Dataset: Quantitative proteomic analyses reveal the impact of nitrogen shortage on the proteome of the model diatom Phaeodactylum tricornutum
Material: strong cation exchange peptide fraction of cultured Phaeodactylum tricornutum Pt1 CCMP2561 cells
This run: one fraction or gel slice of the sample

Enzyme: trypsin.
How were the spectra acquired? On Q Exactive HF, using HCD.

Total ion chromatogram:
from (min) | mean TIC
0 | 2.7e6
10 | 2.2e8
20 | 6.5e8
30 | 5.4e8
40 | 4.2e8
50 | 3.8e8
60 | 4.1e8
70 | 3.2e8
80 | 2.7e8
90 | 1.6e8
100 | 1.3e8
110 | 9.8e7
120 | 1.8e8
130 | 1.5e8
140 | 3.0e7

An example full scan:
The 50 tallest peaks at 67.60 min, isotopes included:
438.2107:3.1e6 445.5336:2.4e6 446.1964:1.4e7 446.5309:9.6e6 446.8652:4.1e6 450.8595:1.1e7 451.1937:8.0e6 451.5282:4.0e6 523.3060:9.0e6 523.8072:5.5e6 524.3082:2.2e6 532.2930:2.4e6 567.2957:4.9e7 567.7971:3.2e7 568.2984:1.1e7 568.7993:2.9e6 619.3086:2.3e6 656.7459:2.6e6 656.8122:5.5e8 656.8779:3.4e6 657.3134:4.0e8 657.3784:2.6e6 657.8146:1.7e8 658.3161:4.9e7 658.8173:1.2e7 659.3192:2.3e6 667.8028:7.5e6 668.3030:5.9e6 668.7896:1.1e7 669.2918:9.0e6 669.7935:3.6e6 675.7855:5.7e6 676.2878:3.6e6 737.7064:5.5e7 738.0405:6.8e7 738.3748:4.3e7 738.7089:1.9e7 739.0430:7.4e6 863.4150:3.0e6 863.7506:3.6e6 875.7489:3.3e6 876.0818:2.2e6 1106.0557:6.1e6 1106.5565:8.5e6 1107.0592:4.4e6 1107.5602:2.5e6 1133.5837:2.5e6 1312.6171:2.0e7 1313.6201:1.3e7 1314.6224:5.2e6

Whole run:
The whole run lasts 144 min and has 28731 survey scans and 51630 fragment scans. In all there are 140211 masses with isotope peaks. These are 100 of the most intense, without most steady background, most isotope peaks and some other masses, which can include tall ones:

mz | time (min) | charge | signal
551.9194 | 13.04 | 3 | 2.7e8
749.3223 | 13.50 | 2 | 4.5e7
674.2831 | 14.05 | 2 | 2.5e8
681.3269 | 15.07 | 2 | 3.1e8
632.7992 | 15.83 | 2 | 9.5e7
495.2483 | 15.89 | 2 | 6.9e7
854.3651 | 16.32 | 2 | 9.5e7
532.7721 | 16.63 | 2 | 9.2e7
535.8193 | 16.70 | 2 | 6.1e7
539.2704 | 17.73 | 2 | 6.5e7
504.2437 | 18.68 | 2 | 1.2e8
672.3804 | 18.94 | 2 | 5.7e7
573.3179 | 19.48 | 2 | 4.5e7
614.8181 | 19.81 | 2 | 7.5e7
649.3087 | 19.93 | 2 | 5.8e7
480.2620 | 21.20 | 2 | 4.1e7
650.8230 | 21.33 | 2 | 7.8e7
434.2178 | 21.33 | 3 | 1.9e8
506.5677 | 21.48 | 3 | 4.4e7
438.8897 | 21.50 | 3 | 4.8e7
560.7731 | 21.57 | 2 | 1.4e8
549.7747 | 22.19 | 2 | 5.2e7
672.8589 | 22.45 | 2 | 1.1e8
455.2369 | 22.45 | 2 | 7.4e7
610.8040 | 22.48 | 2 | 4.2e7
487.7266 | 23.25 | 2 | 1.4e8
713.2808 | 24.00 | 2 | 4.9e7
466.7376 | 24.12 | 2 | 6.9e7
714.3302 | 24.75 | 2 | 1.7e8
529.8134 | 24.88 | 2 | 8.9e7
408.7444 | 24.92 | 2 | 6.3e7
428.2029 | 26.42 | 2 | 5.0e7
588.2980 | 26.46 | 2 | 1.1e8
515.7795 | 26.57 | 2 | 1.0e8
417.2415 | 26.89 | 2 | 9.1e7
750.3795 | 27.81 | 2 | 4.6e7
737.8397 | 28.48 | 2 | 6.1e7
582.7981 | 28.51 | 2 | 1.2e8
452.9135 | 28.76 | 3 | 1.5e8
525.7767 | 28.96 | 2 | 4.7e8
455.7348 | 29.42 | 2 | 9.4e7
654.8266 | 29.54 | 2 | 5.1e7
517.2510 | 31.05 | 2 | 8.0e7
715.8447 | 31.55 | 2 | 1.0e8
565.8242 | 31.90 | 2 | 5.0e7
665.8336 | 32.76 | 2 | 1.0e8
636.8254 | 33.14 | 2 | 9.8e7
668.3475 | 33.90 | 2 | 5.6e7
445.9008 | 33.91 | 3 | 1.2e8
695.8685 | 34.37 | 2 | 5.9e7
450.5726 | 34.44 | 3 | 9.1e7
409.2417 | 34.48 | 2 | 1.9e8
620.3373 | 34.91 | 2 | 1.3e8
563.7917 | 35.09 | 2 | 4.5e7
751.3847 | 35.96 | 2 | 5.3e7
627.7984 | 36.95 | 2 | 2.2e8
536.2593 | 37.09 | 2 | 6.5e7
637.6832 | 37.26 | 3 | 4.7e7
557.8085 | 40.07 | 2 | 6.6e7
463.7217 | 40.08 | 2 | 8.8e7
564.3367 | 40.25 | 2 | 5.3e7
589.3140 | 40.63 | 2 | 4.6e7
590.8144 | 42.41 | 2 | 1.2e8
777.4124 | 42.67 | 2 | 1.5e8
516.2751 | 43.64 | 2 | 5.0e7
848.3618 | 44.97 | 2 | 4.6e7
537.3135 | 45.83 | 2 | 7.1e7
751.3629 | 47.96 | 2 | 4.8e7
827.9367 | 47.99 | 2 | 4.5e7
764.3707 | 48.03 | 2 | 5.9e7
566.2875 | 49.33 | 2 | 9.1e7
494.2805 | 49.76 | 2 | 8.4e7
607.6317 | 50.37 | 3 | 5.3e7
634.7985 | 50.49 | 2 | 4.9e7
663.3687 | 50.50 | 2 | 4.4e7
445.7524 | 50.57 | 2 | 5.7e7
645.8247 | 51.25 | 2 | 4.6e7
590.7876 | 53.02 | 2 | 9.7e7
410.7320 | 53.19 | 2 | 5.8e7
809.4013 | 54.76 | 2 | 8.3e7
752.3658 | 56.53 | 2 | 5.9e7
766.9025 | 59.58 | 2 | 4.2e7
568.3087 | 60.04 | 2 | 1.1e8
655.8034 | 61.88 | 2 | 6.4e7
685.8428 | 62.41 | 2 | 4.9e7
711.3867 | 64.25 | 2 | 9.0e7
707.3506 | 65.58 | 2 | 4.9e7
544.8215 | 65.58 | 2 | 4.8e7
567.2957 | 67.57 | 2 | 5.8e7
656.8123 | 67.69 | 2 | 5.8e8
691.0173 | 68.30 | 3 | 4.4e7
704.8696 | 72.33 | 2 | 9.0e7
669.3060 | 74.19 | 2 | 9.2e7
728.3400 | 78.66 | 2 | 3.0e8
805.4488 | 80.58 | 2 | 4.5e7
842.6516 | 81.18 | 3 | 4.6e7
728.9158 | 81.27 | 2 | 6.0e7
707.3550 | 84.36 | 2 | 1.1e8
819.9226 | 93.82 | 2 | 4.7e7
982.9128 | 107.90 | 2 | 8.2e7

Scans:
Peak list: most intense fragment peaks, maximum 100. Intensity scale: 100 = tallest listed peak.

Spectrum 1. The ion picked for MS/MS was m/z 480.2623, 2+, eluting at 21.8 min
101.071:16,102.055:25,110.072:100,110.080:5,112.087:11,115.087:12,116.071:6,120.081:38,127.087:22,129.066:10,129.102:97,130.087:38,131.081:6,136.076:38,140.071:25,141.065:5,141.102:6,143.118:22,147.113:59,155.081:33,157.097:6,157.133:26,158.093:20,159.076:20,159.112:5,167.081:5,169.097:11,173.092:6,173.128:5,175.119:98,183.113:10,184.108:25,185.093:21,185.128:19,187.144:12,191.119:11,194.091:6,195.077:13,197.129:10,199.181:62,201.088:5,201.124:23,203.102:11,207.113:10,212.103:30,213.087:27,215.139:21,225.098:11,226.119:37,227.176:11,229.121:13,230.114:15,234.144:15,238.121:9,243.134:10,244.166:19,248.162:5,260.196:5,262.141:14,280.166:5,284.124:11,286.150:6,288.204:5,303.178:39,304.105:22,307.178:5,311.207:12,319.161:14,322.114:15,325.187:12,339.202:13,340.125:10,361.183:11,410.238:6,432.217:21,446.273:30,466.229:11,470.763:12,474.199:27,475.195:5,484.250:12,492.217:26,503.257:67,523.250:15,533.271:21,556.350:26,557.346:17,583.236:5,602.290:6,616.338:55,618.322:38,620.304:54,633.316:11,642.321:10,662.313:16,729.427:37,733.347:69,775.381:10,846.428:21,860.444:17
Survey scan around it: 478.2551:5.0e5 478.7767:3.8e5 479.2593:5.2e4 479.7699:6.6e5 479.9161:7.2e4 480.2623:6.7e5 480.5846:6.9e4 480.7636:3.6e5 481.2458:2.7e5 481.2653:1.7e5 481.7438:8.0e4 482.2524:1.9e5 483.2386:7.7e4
Likeliest peptide: LLDGDTVAR, 99%
Assignments:
* 175.12 = y1
* 446.27 = y4
* 618.32 = y6
* 733.35 = y7
* 846.43 = y8
* 227.18 = b2
* 158.09 = y1-NH3
* 199.18 = a2
* 112.09 = imm. R-NH3

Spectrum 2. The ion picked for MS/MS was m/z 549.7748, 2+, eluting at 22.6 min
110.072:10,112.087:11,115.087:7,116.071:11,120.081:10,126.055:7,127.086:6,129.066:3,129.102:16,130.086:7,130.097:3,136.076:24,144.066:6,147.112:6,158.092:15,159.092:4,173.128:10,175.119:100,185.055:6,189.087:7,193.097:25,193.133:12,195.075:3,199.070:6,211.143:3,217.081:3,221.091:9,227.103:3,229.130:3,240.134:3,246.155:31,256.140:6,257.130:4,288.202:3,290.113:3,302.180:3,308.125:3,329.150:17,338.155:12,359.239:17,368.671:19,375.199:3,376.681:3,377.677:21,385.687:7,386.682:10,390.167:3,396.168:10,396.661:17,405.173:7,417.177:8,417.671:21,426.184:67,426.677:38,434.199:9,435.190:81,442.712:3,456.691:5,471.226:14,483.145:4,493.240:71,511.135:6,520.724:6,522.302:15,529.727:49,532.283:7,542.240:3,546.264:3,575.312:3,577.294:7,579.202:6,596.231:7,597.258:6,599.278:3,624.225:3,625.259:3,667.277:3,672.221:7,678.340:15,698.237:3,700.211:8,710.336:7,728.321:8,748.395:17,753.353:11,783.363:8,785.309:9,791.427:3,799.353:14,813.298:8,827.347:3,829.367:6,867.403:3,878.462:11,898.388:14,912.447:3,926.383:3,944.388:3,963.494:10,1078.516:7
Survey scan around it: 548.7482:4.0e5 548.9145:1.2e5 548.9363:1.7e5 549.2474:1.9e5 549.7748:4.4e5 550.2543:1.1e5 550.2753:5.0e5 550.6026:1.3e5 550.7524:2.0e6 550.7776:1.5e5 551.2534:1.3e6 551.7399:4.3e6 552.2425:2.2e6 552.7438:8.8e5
Likeliest peptide: GYSLTTTAER, 98%
Assignments:
* 175.12 = y1
* 375.20 = y3
* 577.29 = y5
* 678.34 = y6
* 791.43 = y7
* 878.46 = y8
* 221.09 = b2
* 308.13 = b3
* 158.09 = y1-NH3
* 290.11 = b3-H2O
* 193.10 = a2
* 112.09 = imm. R-NH3
* 136.08 = imm. Y

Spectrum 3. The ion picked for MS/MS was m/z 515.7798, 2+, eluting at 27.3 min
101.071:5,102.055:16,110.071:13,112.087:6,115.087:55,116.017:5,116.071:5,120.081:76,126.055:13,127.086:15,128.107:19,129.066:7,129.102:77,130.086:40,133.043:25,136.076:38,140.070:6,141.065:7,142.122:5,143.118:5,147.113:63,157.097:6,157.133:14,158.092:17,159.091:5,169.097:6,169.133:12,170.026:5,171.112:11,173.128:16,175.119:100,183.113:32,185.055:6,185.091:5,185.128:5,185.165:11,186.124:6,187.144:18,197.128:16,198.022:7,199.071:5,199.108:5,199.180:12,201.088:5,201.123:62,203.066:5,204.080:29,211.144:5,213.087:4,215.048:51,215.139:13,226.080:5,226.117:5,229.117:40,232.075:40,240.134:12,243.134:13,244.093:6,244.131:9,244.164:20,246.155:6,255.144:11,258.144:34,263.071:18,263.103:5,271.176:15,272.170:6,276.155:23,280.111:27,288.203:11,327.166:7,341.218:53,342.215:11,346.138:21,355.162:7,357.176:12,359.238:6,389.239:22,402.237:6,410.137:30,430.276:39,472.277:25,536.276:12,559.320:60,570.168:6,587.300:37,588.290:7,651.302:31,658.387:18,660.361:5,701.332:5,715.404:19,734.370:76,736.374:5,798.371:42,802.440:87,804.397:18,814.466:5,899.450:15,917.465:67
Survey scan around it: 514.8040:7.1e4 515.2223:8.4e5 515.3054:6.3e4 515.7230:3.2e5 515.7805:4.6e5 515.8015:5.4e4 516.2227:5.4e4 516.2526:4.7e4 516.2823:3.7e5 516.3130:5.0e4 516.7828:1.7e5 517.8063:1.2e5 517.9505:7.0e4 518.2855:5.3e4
Likeliest peptide: IDSGVEAIAR, 99%
Assignments:
* 175.12 = y1
* 246.16 = y2
* 359.24 = y3
* 430.28 = y4
* 559.32 = y5
* 658.39 = y6
* 715.40 = y7
* 802.44 = y8
* 917.47 = y9
* 229.12 = b2
* 158.09 = y1-NH3
* 342.22 = y3-NH3
* 899.45 = y9-H2O
* 355.16 = b4-H2O
* 201.12 = a2
* 357.18 = int(GVEA)
* 102.06 = imm. E
* 112.09 = imm. R-NH3

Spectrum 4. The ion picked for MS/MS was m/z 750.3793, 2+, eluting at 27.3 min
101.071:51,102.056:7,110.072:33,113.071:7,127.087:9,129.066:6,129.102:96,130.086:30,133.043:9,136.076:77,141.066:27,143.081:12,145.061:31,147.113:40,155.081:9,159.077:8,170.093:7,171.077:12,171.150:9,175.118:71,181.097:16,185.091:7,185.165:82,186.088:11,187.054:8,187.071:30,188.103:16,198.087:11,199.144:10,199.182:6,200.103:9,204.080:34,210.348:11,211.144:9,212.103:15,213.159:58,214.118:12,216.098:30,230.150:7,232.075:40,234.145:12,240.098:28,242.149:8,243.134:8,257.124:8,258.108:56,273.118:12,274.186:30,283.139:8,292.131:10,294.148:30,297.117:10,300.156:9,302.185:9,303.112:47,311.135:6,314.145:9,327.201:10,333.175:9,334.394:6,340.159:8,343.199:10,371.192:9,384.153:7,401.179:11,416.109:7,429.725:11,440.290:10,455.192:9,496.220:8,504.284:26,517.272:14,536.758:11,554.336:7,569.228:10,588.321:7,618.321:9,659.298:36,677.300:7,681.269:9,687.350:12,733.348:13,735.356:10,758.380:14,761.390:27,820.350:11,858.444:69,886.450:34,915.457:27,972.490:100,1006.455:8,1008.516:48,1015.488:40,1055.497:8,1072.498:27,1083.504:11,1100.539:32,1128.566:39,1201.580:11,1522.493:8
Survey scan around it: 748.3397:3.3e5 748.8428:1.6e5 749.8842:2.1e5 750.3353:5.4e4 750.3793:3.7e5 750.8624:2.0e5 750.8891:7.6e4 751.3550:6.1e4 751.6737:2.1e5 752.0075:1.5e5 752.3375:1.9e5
Likeliest peptide: LVNTPNQDNPLM[+15.9949]K, 99%
Assignments:
* 147.11 = y1
* 294.15 = y2
* 504.28 = y4
* 618.32 = y5
* 733.35 = y6
* 1072.50 = y9
* 536.76 = y9^2
* 213.16 = b2
* 327.20 = b3
* 129.10 = y1-H2O
* 130.09 = y1-NH3
* 230.15 = y2-CH4SO
* 440.29 = y4-CH4SO
* 1008.52 = y9-CH4SO
* 185.17 = a2
* 101.07 = imm. Q
Likely co-fragmented peptide: SGQQQGGPPFGGEVR, 2+, precursor 750.86. Ions: b2 145.06, y1 175.12, b3 273.12, y2 274.19, b4 401.18, y5 517.27, y7 761.39, y8 858.44, y10 972.49

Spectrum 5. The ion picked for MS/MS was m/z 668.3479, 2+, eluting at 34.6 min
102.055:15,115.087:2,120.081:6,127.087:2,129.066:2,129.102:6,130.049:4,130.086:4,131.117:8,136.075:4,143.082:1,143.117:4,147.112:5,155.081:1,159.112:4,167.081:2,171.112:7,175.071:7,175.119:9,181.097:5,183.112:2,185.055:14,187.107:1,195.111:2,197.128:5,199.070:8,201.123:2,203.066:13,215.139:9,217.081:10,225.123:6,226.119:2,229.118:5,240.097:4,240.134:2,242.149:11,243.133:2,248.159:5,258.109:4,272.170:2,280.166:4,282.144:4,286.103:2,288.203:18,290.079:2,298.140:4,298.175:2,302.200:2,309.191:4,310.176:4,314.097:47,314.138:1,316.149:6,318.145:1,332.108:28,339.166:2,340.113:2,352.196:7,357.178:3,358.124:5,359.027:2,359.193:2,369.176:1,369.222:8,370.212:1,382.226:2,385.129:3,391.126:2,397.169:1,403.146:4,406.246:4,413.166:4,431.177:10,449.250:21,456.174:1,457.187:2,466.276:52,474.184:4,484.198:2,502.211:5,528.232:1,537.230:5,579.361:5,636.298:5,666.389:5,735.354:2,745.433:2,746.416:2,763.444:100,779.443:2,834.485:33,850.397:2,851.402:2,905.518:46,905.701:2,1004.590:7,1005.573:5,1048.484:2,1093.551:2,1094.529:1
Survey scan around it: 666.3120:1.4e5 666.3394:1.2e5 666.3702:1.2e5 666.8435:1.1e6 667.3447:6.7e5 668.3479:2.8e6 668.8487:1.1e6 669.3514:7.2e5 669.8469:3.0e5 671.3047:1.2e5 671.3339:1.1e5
Likeliest peptide: DSEVAAPSLPPPR, 99%
Assignments:
* 175.12 = y1
* 272.17 = y2
* 369.22 = y3
* 466.28 = y4
* 579.36 = y5
* 666.39 = y6
* 763.44 = y7
* 382.23 = y7^2
* 834.49 = y8
* 905.52 = y9
* 1004.59 = y10
* 203.07 = b2
* 332.11 = b3
* 431.18 = b4
* 502.21 = b5
* 352.20 = y3-NH3
* 449.25 = y4-NH3
* 745.43 = y7-H2O
* 746.42 = y7-NH3
* 185.06 = b2-H2O
* 314.10 = b3-H2O
* 413.17 = b4-H2O
* 484.20 = b5-H2O
* 175.07 = a2
* 115.09 = int(AA-CO)
* 143.08 = int(AA)
* 143.12 = int(VA-CO)
* 171.11 = int(VA)
* 183.11 = int(SL-H2O)
* 195.11 = int(PP)
* 199.07 = int(SE-H2O)
* 201.12 = int(SL)
* 217.08 = int(SE)
* 229.12 = int(EV)
* 240.13 = int(AAP)
* 242.15 = int(VAA)
* 280.17 = int(PSL-H2O)
* 298.14 = int(SEV-H2O)
* 298.18 = int(PSL)
* 316.15 = int(SEV)
* 102.06 = imm. E

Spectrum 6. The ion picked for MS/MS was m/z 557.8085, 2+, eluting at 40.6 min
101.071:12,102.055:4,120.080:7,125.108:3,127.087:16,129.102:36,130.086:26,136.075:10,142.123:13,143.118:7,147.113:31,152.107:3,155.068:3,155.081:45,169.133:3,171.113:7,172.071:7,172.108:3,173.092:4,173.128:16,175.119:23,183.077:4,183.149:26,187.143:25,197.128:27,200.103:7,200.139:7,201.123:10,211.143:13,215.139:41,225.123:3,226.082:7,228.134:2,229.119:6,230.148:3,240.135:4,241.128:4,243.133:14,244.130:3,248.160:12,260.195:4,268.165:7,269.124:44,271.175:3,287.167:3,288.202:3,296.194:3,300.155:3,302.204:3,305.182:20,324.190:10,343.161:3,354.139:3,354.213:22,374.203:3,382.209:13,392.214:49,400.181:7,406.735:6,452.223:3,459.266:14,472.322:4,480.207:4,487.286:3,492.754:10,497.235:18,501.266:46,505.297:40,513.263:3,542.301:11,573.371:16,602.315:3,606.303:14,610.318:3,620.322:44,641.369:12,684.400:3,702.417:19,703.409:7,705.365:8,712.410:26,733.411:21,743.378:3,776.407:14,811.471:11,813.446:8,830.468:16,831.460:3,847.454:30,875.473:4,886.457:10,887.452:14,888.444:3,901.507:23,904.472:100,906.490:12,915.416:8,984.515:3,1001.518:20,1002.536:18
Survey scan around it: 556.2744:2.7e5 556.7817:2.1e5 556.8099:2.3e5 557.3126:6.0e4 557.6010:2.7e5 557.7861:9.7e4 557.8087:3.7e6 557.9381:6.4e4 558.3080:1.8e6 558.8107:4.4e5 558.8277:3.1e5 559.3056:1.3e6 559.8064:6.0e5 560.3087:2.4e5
Likeliest peptide: LPGNIDLSGTK, 99%
Assignments:
* 147.11 = y1
* 248.16 = y2
* 305.18 = y3
* 392.21 = y4
* 505.30 = y5
* 620.32 = y6
* 733.41 = y7
* 847.45 = y8
* 904.47 = y9
* 1001.52 = y10
* 501.27 = y10^2
* 211.14 = b2
* 268.17 = b3
* 382.21 = b4
* 610.32 = b6
* 129.10 = y1-H2O
* 130.09 = y1-NH3
* 230.15 = y2-H2O
* 374.20 = y4-H2O
* 487.29 = y5-H2O
* 602.32 = y6-H2O
* 886.46 = y9-H2O
* 887.45 = y9-NH3
* 492.75 = y10-NH3^2
* 183.15 = a2
* 354.21 = a4
* 127.09 = int(PG-CO)
* 155.08 = int(PG)
* 172.07 = int(GN)
* 173.13 = int(LS-CO)
* 200.14 = int(NI-CO)
* 201.12 = int(LS)
* 228.13 = int(NI)
* 229.12 = int(ID)
* 269.12 = int(PGN)
* 343.16 = int(NID)
* 400.18 = int(GNID)
* 497.24 = int(PGNID)

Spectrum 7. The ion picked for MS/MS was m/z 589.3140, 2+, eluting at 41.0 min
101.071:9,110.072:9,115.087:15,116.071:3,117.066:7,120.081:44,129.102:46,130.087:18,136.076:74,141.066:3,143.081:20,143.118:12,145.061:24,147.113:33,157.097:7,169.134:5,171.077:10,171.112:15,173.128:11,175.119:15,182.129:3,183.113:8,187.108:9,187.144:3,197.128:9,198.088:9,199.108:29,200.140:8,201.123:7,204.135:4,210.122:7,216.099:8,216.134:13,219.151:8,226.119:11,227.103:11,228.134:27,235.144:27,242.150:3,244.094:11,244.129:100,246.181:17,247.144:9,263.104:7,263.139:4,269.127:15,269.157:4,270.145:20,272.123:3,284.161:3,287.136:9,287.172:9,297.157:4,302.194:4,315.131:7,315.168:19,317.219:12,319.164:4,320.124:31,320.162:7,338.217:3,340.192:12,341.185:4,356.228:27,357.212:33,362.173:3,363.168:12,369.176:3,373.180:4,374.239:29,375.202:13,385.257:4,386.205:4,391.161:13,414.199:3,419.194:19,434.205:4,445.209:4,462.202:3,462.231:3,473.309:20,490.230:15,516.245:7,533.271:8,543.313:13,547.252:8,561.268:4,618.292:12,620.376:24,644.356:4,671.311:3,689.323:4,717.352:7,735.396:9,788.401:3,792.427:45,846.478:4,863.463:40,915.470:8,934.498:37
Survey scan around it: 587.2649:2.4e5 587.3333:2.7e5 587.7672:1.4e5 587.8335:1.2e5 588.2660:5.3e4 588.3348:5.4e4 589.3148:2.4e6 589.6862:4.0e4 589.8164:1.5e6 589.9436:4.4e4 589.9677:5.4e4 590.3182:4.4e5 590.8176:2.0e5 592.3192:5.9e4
Likeliest peptide: SGVAAGDFVQVK, 99%
Assignments:
* 147.11 = y1
* 246.18 = y2
* 374.24 = y3
* 473.31 = y4
* 620.38 = y5
* 792.43 = y7
* 863.46 = y8
* 934.50 = y9
* 145.06 = b2
* 244.13 = b3
* 315.17 = b4
* 386.21 = b5
* 129.10 = y1-H2O
* 130.09 = y1-NH3
* 356.23 = y3-H2O
* 357.21 = y3-NH3
* 226.12 = b3-H2O
* 297.16 = b4-H2O
* 117.07 = a2
* 216.13 = a3
* 287.17 = a4
* 228.13 = int(GVA)
* 242.15 = int(VAA)
* 244.09 = int(AGD)
* 315.13 = int(AAGD)
* 320.12 = int(GDF)
* 362.17 = int(DFV)
* 375.20 = int(FVQ)
* 391.16 = int(AGDF)
* 419.19 = int(GDFV)
* 490.23 = int(DFVQ)
* 101.07 = imm. Q
* 120.08 = imm. F

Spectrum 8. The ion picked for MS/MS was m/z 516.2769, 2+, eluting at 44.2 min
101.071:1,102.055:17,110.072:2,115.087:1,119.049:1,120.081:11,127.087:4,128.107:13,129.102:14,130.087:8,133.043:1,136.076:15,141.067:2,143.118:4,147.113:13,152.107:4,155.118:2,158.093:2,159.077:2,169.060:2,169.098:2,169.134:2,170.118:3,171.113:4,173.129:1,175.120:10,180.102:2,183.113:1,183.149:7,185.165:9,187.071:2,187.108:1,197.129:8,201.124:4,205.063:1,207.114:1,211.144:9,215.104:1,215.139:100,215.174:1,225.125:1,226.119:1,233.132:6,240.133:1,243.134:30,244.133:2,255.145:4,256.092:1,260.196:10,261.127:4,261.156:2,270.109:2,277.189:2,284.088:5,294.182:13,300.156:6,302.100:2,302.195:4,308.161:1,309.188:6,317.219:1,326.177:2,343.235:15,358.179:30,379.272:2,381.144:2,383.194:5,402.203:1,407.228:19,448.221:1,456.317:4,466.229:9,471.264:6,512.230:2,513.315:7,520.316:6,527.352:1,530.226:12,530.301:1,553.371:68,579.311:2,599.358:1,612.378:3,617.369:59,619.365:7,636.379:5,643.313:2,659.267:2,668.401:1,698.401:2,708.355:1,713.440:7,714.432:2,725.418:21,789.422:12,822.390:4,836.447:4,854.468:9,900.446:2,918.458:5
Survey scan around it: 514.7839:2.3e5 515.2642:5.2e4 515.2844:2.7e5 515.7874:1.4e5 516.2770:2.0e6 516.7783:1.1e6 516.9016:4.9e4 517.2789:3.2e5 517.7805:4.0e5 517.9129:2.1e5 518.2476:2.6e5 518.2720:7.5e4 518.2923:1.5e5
Likeliest peptide: LEGDPLM[+15.9949]IK, 99%
Assignments:
* 147.11 = y1
* 260.20 = y2
* 407.23 = y3
* 520.32 = y4
* 617.37 = y5
* 309.19 = y5^2
* 789.42 = y7
* 918.46 = y8
* 243.13 = b2
* 300.16 = b3
* 512.23 = b5
* 129.10 = y1-H2O
* 130.09 = y1-NH3
* 343.24 = y3-CH4SO
* 456.32 = y4-CH4SO
* 553.37 = y5-CH4SO
* 277.19 = y5-CH4SO^2
* 668.40 = y6-CH4SO
* 725.42 = y7-CH4SO
* 854.47 = y8-CH4SO
* 900.45 = y8-H2O
* 225.13 = b2-H2O
* 708.36 = b7-CH4SO
* 215.14 = a2
* 270.11 = int(GDP)
* 284.09 = int(EGD-H2O)
* 302.10 = int(EGD)
* 358.18 = int(PLM[+15.9949])
* 383.19 = int(GDPL)
* 471.26 = int(PLM[+15.9949]I)
* 102.06 = imm. E

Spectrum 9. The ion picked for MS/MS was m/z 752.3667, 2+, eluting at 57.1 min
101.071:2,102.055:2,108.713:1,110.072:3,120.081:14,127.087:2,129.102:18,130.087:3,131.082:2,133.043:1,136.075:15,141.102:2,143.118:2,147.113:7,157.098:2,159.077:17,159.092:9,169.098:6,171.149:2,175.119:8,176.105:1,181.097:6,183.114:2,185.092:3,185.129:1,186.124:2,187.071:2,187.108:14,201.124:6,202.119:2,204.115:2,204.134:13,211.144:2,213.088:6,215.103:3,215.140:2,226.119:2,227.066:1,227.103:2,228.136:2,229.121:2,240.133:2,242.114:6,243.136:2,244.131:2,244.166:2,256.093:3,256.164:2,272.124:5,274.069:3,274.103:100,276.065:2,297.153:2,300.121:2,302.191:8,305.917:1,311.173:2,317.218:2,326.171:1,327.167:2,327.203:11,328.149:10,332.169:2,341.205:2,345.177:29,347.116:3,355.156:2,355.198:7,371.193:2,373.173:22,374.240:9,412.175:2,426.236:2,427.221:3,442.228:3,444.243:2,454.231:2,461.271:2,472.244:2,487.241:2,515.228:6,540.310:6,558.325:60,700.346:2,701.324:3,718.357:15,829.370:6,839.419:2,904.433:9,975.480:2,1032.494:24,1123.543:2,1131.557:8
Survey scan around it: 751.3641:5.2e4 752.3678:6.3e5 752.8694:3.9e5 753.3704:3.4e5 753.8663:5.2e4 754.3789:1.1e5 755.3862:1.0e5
Likeliest peptide: TGDVVGAWC[+57.0215]PSGIGK, 99%
Assignments:
* 147.11 = y1
* 204.13 = y2
* 317.22 = y3
* 374.24 = y4
* 461.27 = y5
* 558.33 = y6
* 718.36 = y7
* 904.43 = y8
* 975.48 = y9
* 1032.49 = y10
* 1131.56 = y11
* 159.08 = b2
* 274.10 = b3
* 373.17 = b4
* 472.24 = b5
* 129.10 = y1-H2O
* 130.09 = y1-NH3
* 186.12 = y2-H2O
* 187.11 = y2-NH3
* 444.24 = y5-NH3
* 540.31 = y6-H2O
* 700.35 = y7-H2O
* 701.32 = y7-NH3
* 256.09 = b3-H2O
* 454.23 = b5-H2O
* 131.08 = a2
* 345.18 = a4
* 157.10 = int(VG)
* 185.09 = int(PS)
* 215.10 = int(DV)
* 228.14 = int(VGA)
* 242.11 = int(PSG)
* 256.16 = int(VVG)
* 272.12 = int(GDV)
* 327.20 = int(VVGA)
* 347.12 = int(WC[+57.0215])
* 355.20 = int(PSGI)
* 371.19 = int(GDVV)
* 133.04 = imm. C(cam)
* 159.09 = imm. W

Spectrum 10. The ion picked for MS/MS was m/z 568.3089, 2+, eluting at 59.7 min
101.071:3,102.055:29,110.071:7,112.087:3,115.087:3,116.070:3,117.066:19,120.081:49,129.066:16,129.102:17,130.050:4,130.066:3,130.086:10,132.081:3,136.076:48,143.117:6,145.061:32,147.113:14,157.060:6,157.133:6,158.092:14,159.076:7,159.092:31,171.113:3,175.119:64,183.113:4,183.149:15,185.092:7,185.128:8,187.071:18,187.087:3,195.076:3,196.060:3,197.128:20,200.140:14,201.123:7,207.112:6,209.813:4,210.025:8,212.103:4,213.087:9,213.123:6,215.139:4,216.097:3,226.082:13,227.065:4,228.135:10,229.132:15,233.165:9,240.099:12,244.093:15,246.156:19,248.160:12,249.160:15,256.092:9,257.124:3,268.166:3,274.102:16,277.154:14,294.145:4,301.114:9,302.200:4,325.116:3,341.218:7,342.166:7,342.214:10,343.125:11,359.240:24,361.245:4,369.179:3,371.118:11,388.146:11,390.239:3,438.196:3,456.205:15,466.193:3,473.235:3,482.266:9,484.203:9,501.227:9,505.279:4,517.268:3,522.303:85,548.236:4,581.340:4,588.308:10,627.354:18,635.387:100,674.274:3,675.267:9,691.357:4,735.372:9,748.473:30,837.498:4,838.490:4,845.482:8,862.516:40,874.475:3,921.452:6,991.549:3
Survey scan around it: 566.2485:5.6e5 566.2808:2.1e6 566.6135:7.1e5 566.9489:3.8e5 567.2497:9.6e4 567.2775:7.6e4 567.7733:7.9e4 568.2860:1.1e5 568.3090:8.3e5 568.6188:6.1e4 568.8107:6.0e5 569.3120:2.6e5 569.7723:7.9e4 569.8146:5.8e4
Likeliest peptide: SGENLLYLAR, 99%
Assignments:
* 175.12 = y1
* 246.16 = y2
* 359.24 = y3
* 522.30 = y4
* 635.39 = y5
* 748.47 = y6
* 862.52 = y7
* 991.55 = y8
* 145.06 = b2
* 274.10 = b3
* 388.15 = b4
* 501.23 = b5
* 158.09 = y1-NH3
* 229.13 = y2-NH3
* 342.21 = y3-NH3
* 505.28 = y4-NH3
* 845.48 = y7-NH3
* 256.09 = b3-H2O
* 371.12 = b4-NH3
* 484.20 = b5-NH3
* 117.07 = a2
* 473.24 = a5
* 157.13 = int(LA-CO)
* 159.08 = int(GE-CO)
* 185.13 = int(LA)
* 187.07 = int(GE)
* 200.14 = int(NL-CO)
* 216.10 = int(EN-CO)
* 226.08 = int(EN-H2O)
* 228.14 = int(NL)
* 244.09 = int(EN)
* 249.16 = int(LY-CO)
* 277.15 = int(LY)
* 301.11 = int(GEN)
* 341.22 = int(NLL)
* 390.24 = int(LLY)
* 102.06 = imm. E
* 112.09 = imm. R-NH3
* 136.08 = imm. Y

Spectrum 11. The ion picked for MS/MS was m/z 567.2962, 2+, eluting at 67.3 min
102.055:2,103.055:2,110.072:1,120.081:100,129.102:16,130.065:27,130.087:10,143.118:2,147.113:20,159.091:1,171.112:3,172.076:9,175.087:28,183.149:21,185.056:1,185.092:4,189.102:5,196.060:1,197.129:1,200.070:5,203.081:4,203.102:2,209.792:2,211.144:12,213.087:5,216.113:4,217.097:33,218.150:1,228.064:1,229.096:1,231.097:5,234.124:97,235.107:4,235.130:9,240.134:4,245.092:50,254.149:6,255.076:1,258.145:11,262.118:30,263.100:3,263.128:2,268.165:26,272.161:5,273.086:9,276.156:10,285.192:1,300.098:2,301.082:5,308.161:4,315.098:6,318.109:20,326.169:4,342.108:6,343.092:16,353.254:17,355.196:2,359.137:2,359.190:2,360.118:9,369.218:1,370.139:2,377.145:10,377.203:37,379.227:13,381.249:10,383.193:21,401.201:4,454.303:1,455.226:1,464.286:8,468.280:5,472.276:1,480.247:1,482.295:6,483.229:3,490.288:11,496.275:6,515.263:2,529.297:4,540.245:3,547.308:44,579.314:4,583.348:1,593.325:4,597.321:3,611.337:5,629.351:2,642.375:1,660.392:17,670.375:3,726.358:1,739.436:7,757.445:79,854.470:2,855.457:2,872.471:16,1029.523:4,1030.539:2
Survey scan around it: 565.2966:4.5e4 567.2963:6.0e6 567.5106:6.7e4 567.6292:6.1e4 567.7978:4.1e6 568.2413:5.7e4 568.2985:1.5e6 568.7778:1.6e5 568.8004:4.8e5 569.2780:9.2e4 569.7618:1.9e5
Likeliest peptide: NFDPLGLTEK, 99%
Assignments:
* 147.11 = y1
* 276.16 = y2
* 377.20 = y3
* 490.29 = y4
* 547.31 = y5
* 660.39 = y6
* 757.45 = y7
* 379.23 = y7^2
* 872.47 = y8
* 262.12 = b2
* 377.15 = b3
* 129.10 = y1-H2O
* 130.09 = y1-NH3
* 258.15 = y2-H2O
* 359.19 = y3-H2O
* 472.28 = y4-H2O
* 529.30 = y5-H2O
* 642.38 = y6-H2O
* 739.44 = y7-H2O
* 854.47 = y8-H2O
* 245.09 = b2-NH3
* 359.14 = b3-H2O
* 360.12 = b3-NH3
* 234.12 = a2
* 143.12 = int(LG-CO)
* 171.11 = int(LG)
* 183.15 = int(PL-CO)
* 185.09 = int(DP-CO)
* 203.10 = int(TE-CO)
* 211.14 = int(PL)
* 213.09 = int(DP)
* 231.10 = int(TE)
* 254.15 = int(GLT-H2O)
* 268.17 = int(PLG)
* 272.16 = int(GLT)
* 326.17 = int(DPL)
* 381.25 = int(PLGL)
* 383.19 = int(DPLG)
* 401.20 = int(GLTE)
* 482.30 = int(PLGLT)
* 611.34 = int(PLGLTE)
* 102.06 = imm. E
* 120.08 = imm. F
* 235.13 = a2 isotope

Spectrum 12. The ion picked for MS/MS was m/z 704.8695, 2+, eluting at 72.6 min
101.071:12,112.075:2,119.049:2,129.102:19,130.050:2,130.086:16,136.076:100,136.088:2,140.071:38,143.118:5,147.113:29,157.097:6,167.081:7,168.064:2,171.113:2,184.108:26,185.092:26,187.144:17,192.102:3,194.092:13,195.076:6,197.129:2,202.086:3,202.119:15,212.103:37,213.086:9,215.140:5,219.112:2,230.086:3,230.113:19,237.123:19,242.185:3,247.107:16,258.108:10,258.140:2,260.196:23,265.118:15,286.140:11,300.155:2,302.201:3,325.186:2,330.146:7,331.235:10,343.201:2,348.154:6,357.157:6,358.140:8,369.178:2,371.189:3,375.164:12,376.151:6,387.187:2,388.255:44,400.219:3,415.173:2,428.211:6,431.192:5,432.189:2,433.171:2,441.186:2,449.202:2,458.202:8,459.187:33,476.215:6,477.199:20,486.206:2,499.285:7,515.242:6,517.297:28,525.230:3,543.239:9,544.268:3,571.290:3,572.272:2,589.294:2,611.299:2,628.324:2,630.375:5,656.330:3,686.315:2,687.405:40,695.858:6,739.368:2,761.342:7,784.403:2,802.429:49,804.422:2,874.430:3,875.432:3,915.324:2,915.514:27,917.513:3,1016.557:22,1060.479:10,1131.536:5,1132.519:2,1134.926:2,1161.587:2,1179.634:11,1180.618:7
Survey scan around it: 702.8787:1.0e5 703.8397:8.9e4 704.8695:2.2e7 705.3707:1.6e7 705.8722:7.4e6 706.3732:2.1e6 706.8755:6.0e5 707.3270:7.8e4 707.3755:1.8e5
Likeliest peptide: QTYTLDGIEGALK, 99%
Assignments:
* 147.11 = y1
* 260.20 = y2
* 331.24 = y3
* 388.26 = y4
* 517.30 = y5
* 630.38 = y6
* 687.41 = y7
* 802.43 = y8
* 915.51 = y9
* 1016.56 = y10
* 1179.63 = y11
* 230.11 = b2
* 129.10 = y1-H2O
* 130.09 = y1-NH3
* 242.19 = y2-H2O
* 499.29 = y5-H2O
* 212.10 = b2-H2O
* 213.09 = b2-NH3
* 375.16 = b3-H2O
* 376.15 = b3-NH3
* 476.22 = b4-H2O
* 477.20 = b4-NH3
* 589.29 = b5-H2O
* 761.34 = b7-H2O
* 874.43 = b8-H2O
* 1131.54 = b11-H2O
* 1132.52 = b11-NH3
* 101.07 = a1
* 202.12 = a2
* 695.86 = p-H2O^2
* 143.12 = int(GI-CO)
* 171.11 = int(GI)
* 187.14 = int(TL-CO)
* 197.13 = int(TL-H2O)
* 215.14 = int(TL)
* 237.12 = int(TY-CO)
* 247.11 = int(TY-H2O)
* 258.11 = int(EGA)
* 265.12 = int(TY)
* 286.14 = int(LDG)
* 300.16 = int(GIE)
* 371.19 = int(IEGA)
* 387.19 = int(TLDG)
* 136.08 = imm. Y
* 875.43 = b8-H2O isotope

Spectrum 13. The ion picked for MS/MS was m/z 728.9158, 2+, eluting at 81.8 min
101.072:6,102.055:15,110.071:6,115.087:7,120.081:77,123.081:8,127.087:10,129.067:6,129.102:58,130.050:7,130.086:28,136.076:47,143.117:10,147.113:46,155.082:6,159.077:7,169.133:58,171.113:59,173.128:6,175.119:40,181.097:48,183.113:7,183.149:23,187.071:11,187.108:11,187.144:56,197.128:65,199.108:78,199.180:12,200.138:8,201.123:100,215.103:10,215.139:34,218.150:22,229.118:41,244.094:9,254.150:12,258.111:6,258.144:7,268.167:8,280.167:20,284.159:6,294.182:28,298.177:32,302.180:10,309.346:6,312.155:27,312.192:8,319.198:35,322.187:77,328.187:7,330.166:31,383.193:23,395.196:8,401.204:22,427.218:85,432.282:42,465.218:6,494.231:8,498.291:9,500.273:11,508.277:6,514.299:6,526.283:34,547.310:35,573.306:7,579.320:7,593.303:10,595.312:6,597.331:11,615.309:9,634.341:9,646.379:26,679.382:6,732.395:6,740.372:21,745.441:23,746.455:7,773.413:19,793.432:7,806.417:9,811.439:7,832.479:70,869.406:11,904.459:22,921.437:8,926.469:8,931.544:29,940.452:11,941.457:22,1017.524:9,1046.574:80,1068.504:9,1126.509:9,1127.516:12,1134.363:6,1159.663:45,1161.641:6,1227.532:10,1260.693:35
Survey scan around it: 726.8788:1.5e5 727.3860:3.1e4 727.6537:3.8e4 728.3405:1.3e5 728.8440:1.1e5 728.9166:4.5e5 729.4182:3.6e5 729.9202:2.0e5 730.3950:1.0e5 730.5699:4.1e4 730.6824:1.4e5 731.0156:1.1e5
Likeliest peptide: VPTIDVSVVDLTAK, 99%
Assignments:
* 147.11 = y1
* 218.15 = y2
* 319.20 = y3
* 432.28 = y4
* 547.31 = y5
* 646.38 = y6
* 745.44 = y7
* 832.48 = y8
* 931.54 = y9
* 1046.57 = y10
* 1159.66 = y11
* 679.38 = y13^2
* 197.13 = b2
* 298.18 = b3
* 526.28 = b5
* 129.10 = y1-H2O
* 130.09 = y1-NH3
* 200.14 = y2-H2O
* 201.12 = y2-NH3
* 280.17 = b3-H2O
* 508.28 = b5-H2O
* 169.13 = a2
* 498.29 = a5
* 294.18 = int(PTI-H2O)
* 312.16 = int(TID-H2O)
* 312.19 = int(PTI)
* 328.19 = int(IDV)
* 330.17 = int(TID)
* 401.20 = int(DVSV)
* 427.22 = int(PTID)

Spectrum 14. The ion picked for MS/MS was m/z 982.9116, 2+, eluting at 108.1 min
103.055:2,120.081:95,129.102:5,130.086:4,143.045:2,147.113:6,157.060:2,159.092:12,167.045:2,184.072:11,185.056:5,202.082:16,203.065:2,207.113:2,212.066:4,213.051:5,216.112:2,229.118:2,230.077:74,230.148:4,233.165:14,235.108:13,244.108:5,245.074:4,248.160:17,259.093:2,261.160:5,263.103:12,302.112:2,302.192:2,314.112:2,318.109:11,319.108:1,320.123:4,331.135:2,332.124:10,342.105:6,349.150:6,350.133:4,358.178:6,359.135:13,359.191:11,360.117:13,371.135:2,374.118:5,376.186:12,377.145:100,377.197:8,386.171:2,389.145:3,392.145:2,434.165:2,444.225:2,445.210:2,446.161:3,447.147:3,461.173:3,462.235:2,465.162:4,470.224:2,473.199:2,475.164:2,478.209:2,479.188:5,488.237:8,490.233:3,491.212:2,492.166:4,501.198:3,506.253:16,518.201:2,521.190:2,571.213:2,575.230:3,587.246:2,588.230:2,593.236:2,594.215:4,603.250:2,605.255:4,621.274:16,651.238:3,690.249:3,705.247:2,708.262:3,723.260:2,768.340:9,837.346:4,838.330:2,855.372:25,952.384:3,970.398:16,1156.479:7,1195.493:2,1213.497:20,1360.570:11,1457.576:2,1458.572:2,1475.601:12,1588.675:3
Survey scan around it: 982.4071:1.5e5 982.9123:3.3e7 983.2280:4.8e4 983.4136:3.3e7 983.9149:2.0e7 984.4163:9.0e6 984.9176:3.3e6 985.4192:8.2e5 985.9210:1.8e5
Likeliest peptide: NDFIDFGWDSFDEETK, 99%
Assignments:
* 147.11 = y1
* 248.16 = y2
* 621.27 = y5
* 768.34 = y6
* 855.37 = y7
* 970.40 = y8
* 1156.48 = y9
* 1213.50 = y10
* 1360.57 = y11
* 1475.60 = y12
* 1588.68 = y13
* 230.08 = b2
* 377.15 = b3
* 490.23 = b4
* 605.26 = b5
* 129.10 = y1-H2O
* 130.09 = y1-NH3
* 230.15 = y2-H2O
* 359.19 = y3-H2O
* 488.24 = y4-H2O
* 952.38 = y8-H2O
* 1195.49 = y10-H2O
* 1457.58 = y12-H2O
* 1458.57 = y12-NH3
* 212.07 = b2-H2O
* 213.05 = b2-NH3
* 359.14 = b3-H2O
* 360.12 = b3-NH3
* 473.20 = b4-NH3
* 587.25 = b5-H2O
* 588.23 = b5-NH3
* 202.08 = a2
* 349.15 = a3
* 462.24 = a4
* 185.06 = int(DS-H2O)
* 203.07 = int(DS)
* 207.11 = int(SF-CO)
* 216.11 = int(GW-CO)
* 229.12 = int(ID)
* 233.17 = int(FI-CO)
* 235.11 = int(SF)
* 244.11 = int(GW)
* 245.07 = int(DE)
* 259.09 = int(EE)
* 261.16 = int(FI)
* 263.10 = int(DF)
* 302.11 = int(WD)
* 320.12 = int(DFG)
* 332.12 = int(DSF-H2O)
* 350.13 = int(DSF)
* 371.14 = int(WDS-H2O)
* 374.12 = int(DEE)
* 376.19 = int(DFI)
* 389.15 = int(WDS)
* 392.15 = int(FDE)
* 465.16 = int(DSFD)
* 475.16 = int(DEET)
* 491.21 = int(DFID)
* 521.19 = int(FDEE)
* 120.08 = imm. F
* 159.09 = imm. W

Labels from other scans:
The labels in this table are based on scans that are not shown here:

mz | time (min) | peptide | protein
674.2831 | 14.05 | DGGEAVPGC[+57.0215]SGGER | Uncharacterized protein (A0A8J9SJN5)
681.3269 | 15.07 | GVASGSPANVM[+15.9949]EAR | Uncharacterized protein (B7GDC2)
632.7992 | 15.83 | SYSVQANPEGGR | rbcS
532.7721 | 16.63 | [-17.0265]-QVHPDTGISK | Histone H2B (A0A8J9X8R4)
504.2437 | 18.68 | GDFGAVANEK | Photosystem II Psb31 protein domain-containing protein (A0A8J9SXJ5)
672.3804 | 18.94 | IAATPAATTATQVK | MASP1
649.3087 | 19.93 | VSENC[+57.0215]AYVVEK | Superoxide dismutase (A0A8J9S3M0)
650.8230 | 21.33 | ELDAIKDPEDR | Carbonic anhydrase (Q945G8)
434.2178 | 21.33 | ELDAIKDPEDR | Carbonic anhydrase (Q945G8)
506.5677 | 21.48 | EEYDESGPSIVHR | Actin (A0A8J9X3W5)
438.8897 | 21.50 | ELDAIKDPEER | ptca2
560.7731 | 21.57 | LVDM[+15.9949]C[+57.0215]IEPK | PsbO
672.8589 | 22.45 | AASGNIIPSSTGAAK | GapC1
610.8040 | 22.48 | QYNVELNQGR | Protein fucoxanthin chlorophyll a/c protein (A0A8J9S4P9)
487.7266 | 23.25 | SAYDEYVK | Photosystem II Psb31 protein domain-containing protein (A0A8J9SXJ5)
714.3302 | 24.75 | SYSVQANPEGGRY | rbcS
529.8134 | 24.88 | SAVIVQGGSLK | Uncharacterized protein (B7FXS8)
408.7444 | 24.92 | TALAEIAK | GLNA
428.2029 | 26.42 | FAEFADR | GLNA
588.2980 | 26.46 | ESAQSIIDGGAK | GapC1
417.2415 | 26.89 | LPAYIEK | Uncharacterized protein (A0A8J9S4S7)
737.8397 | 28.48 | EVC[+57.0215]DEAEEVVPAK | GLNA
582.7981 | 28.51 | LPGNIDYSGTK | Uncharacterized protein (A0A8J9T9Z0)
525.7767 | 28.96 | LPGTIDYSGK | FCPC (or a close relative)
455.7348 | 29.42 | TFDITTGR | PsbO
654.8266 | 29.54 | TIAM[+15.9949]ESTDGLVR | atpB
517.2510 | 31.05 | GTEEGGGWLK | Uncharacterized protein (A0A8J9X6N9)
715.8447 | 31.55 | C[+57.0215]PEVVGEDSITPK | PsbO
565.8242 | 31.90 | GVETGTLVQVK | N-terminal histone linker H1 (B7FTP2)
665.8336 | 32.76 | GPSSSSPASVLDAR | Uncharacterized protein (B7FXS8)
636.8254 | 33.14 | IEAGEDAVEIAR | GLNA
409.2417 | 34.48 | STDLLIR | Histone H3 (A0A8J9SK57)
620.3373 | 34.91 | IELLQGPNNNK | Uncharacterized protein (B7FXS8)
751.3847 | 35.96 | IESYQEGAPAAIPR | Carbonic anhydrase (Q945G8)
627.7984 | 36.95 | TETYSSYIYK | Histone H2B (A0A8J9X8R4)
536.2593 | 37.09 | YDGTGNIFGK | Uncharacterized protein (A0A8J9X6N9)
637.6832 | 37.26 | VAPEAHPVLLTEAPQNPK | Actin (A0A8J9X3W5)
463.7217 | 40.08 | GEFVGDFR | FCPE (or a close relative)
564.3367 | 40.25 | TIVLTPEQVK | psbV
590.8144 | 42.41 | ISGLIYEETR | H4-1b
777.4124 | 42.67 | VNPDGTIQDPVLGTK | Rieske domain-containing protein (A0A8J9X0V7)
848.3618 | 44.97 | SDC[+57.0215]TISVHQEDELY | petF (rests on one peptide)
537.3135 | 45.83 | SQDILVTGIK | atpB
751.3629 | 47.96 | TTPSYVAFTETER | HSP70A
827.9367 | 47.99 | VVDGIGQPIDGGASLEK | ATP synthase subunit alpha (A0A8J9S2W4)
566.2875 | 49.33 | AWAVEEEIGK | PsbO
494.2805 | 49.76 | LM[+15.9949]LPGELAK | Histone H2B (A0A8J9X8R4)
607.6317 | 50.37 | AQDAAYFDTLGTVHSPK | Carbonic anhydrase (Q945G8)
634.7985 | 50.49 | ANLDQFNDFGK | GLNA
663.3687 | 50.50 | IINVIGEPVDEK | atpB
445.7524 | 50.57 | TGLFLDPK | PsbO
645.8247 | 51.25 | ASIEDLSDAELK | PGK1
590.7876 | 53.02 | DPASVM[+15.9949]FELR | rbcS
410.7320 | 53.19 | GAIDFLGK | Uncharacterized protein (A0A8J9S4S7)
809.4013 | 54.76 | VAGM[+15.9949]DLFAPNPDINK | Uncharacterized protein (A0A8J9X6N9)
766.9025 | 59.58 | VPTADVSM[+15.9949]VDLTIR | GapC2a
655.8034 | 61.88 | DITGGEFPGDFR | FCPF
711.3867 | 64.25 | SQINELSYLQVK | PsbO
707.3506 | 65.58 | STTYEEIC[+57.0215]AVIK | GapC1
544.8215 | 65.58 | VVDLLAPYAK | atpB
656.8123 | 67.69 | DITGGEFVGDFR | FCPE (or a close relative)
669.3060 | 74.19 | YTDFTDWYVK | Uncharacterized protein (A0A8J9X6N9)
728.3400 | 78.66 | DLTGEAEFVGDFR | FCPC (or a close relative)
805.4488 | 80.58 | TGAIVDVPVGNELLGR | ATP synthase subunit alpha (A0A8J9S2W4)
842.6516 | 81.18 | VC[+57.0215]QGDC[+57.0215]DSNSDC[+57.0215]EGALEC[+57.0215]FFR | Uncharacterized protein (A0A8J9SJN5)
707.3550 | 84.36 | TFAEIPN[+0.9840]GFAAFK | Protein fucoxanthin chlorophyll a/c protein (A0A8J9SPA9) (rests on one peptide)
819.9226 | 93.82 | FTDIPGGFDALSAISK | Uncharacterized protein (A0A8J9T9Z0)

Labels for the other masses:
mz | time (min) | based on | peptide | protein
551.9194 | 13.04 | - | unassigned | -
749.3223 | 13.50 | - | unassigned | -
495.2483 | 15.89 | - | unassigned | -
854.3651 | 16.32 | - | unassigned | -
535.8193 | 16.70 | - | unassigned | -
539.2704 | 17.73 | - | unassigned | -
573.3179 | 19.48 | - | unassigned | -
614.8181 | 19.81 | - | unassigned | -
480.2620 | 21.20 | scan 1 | LLDGDTVAR | CRAL-TRIO domain-containing protein (B7FTS0)
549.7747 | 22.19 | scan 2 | GYSLTTTAER | Actin (A0A8J9X3W5)
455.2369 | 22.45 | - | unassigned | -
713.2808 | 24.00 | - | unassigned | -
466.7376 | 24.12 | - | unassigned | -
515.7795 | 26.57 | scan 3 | IDSGVEAIAR | GLNA
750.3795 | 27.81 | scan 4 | LVNTPNQDNPLM[+15.9949]K | Superoxide dismutase (A0A8J9S3M0)
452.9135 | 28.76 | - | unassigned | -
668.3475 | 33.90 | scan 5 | DSEVAAPSLPPPR | Secreted protein (B5Y3J5)
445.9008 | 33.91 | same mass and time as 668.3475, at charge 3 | DSEVAAPSLPPPR | Secreted protein (B5Y3J5)
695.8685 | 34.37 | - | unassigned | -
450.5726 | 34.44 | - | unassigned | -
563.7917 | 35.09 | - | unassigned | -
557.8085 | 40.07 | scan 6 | LPGNIDLSGTK | Lhcf9
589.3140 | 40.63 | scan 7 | SGVAAGDFVQVK | Histone linker H1 (B7FX66)
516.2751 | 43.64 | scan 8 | LEGDPLM[+15.9949]IK | rbcL
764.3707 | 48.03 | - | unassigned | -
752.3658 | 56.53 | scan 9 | TGDVVGAWC[+57.0215]PSGIGK | Rieske domain-containing protein (A0A8J9X0V7)
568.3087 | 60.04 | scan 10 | SGENLLYLAR | psaD
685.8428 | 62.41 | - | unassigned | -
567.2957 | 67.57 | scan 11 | NFDPLGLTEK | Lhcr13
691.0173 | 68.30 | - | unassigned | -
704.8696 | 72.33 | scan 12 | QTYTLDGIEGALK | PsbO
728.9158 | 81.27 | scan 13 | VPTIDVSVVDLTAK | GapC1
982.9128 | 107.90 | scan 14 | NDFIDFGWDSFDEETK | FCPE

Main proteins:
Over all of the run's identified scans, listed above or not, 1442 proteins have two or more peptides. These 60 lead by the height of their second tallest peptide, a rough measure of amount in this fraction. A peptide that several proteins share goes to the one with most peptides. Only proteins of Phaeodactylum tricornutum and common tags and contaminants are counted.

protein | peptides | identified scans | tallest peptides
Fucoxanthin-chlorophyll a-c binding protein C, chloroplastic (FCPC, Q08586) (or a close relative) | 11 | 28 | 4.7e8 3.0e8 1.4e7
Photosystem II Psb31 protein domain-containing protein (PTTT1_LOCUS8987, A0A8J9SXJ5) | 9 | 20 | 1.4e8 1.2e8 2.6e7
Glyceraldehyde-3-phosphate dehydrogenase (GapC1, Q9M7R4) | 17 | 30 | 1.1e8 1.1e8 6.0e7
Oxygen-evolving enhancer protein 1 (PsbO, Q84XB9) | 20 | 50 | 1.4e8 1.0e8 9.4e7
Uncharacterized protein (PHATRDRAFT_45465, B7FXS8) | 19 | 39 | 1.3e8 1.0e8 8.9e7
GLNA, glutamine synthase (GLNA, B7G6Q6) | 30 | 61 | 1.0e8 9.8e7 6.3e7
Multifunctional fusion protein (rbcS, A0T0E2) | 15 | 36 | 1.7e8 9.7e7 9.5e7
Trypsin (P00761, Sus scrofa), a common contaminant | 5 | 17 | 1.3e8 9.3e7 6.0e6
Histone H2B (PTTT1_LOCUS53514, A0A8J9X8R4) | 6 | 17 | 2.2e8 9.2e7 8.4e7
Uncharacterized protein (PTTT1_LOCUS10776, A0A8J9S4S7) | 13 | 17 | 2.1e8 9.1e7 5.8e7
Fucoxanthin-chlorophyll a-c binding protein E, chloroplastic (FCPE, Q41093) | 7 | 28 | 5.8e8 8.8e7 8.2e7
Uncharacterized protein (PTTT1_LOCUS38494, A0A8J9X6N9) | 11 | 31 | 9.2e7 8.3e7 8.0e7
Rieske domain-containing protein (PTTT1_LOCUS2448, A0A8J9X0V7) | 7 | 20 | 1.5e8 5.9e7 3.0e7
Carbonic anhydrase (CA, Q945G8) | 15 | 46 | 1.9e8 5.3e7 5.3e7
ATP synthase subunit beta (atpB, B7FS46) | 21 | 49 | 7.1e7 5.1e7 4.8e7
Protein heat shock protein Hsp70 (HSP70A, B7FQ84) | 32 | 52 | 8.0e7 4.8e7 4.1e7
Actin (PTTT1_LOCUS22685, A0A8J9X3W5) | 19 | 27 | 5.2e7 4.7e7 4.4e7
Uncharacterized protein (PTTT1_LOCUS15334, A0A8J9T9Z0) | 4 | 10 | 1.2e8 4.7e7 2.0e7
Histone H3 (PTTT1_LOCUS54004, A0A8J9SK57) | 3 | 5 | 1.9e8 4.7e7 1.6e6
Uncharacterized protein (PTTT1_LOCUS54990, A0A8J9SJN5) | 8 | 19 | 2.5e8 4.6e7 1.3e6
Elongation factor 1-alpha (PHATRDRAFT_28737, B7G3C4) | 8 | 10 | 4.7e7 4.6e7 9.6e6
Superoxide dismutase (PTTT1_LOCUS13902, A0A8J9S3M0) | 4 | 10 | 5.8e7 4.6e7 1.0e5
ATP synthase subunit alpha (PTTT1_LOCUS15819, A0A8J9S2W4) | 26 | 52 | 6.2e7 4.5e7 4.5e7
Histone H4 (H4-1b, B7FX68) | 8 | 16 | 1.2e8 4.2e7 9.0e6
Photosystem I reaction center subunit II (psaD, A0A6B9XSC4) | 5 | 14 | 1.1e8 4.1e7 2.9e7
Protein fucoxanthin chlorophyll a/c protein (Lhcr13, B7G502) | 4 | 11 | 5.8e7 3.8e7 2.1e7
Protein fucoxanthin chlorophyll a/c protein (Lhcf9, B7G955) | 5 | 14 | 6.6e7 3.6e7 9.7e6
Phosphoglycerate kinase (PGK1, Q9M7P7) | 21 | 48 | 4.6e7 3.4e7 2.8e7
Mucin-associated surface protein (MASP1, B7G1A2) | 14 | 16 | 5.7e7 3.4e7 2.6e7
Protein fucoxanthin chlorophyll a/c protein (PTTT1_LOCUS16897, A0A8J9S4P9) | 5 | 11 | 4.2e7 3.2e7 2.5e7
Ribulose bisphosphate carboxylase large chain (rbcL, Q9TK52) | 12 | 22 | 5.0e7 3.0e7 1.3e7
14-3-3-like protein (PHATRDRAFT_5651, B7G5Y2) | 11 | 16 | 3.1e7 3.0e7 1.9e7
Glyceraldehyde-3-phosphate dehydrogenase (GapC2a, B7G6K6) | 14 | 22 | 4.2e7 2.9e7 2.4e7
Histone linker H1 (H1, B7FX66) | 6 | 11 | 4.6e7 2.9e7 1.2e7
Fucoxanthin chlorophyll a/c protein, deviant (PHATRDRAFT_47485, B7G3I6) | 8 | 16 | 3.0e7 2.8e7 8.2e6
Uncharacterized protein (PTTT1_LOCUS3640, A0A8J9X0G5) | 8 | 24 | 3.1e7 2.6e7 1.9e7
ferredoxin--NADP(+) reductase (PHATRDRAFT_23717, B7GCT8) | 14 | 17 | 3.9e7 2.5e7 1.3e7
Uncharacterized protein (PHATRDRAFT_50214, B7GDC2) | 10 | 14 | 3.1e8 2.5e7 2.2e7
Ubiquitin extension protein 3 (UBI3, B7FY02) | 8 | 12 | 4.9e7 2.5e7 6.2e6
Photosystem II extrinsic protein V (psbV, A0T0C6) | 10 | 22 | 5.3e7 2.4e7 1.3e7
Carbonic anhydrase (ptca2, Q5W8G5) | 7 | 17 | 4.8e7 2.4e7 1.2e7
Uncharacterized protein (PHATRDRAFT_50236, B7GDE6) | 9 | 13 | 3.5e7 2.4e7 1.2e7
Plant heme peroxidase family profile domain-containing protein (PHATRDRAFT_47395, B7G386) | 14 | 21 | 2.5e7 2.3e7 2.0e7
ATP synthase subunit alpha, chloroplastic (atpA, A0T0F1) | 14 | 39 | 2.5e7 2.1e7 2.0e7
phosphopyruvate hydratase (PHATRDRAFT_bd1572, B7S3N7) | 13 | 20 | 2.6e7 2.1e7 2.0e7
sulfate adenylyltransferase (PHATRDRAFT_42282, B7GA44) | 13 | 22 | 2.5e7 2.0e7 1.7e7
AAA+ ATPase domain-containing protein (PHATRDRAFT_42728, B7FPB9) | 13 | 17 | 2.0e7 1.9e7 1.4e7
Aconitate hydratase B (PHATRDRAFT_26290, B7FUR4) | 27 | 44 | 1.8e7 1.7e7 1.5e7
HMG box domain-containing protein (PHATRDRAFT_24886, B7FQD6) | 7 | 12 | 2.9e7 1.7e7 9.6e6
Geranylgeranyl diphosphate reductase, chloroplastic (PHATRDRAFT_50650, B7FP19) | 14 | 22 | 1.8e7 1.6e7 1.5e7
Photosystem II protein D1 (psbA, A0T0G9) | 6 | 12 | 3.2e7 1.6e7 1.3e6
Photosystem II D2 protein (psbD, A0T097) | 5 | 8 | 1.7e7 1.6e7 1.4e7
Elongation factor Tu, chloroplastic (tufA, A0T0K6) | 14 | 26 | 2.5e7 1.5e7 1.4e7
mitochondrial processing peptidase (PHATRDRAFT_20787, B7G150) | 11 | 12 | 1.8e7 1.5e7 1.4e7
ATP synthase subunit gamma, mitochondrial (PHATRDRAFT_18398, B7FTE2) | 8 | 12 | 2.3e7 1.5e7 8.5e6
Cathepsin propeptide inhibitor domain-containing protein (PHATRDRAFT_42494, B7FRH5) | 24 | 35 | 1.7e7 1.4e7 1.4e7
phosphopyruvate hydratase (PHATRDRAFT_56468, B7GEF2) | 15 | 19 | 2.2e7 1.4e7 7.6e6
Uncharacterized protein (PTTT1_LOCUS1265, A0A8J9X013) | 9 | 12 | 1.9e7 1.4e7 9.7e6
Glutamine synthetase (PHATRDRAFT_51092, B7G5A1) | 5 | 7 | 1.8e7 1.4e7 1.6e6
Uncharacterized protein (PTTT1_LOCUS2329, A0A8J9SDG2) | 2 | 4 | 3.2e7 1.4e7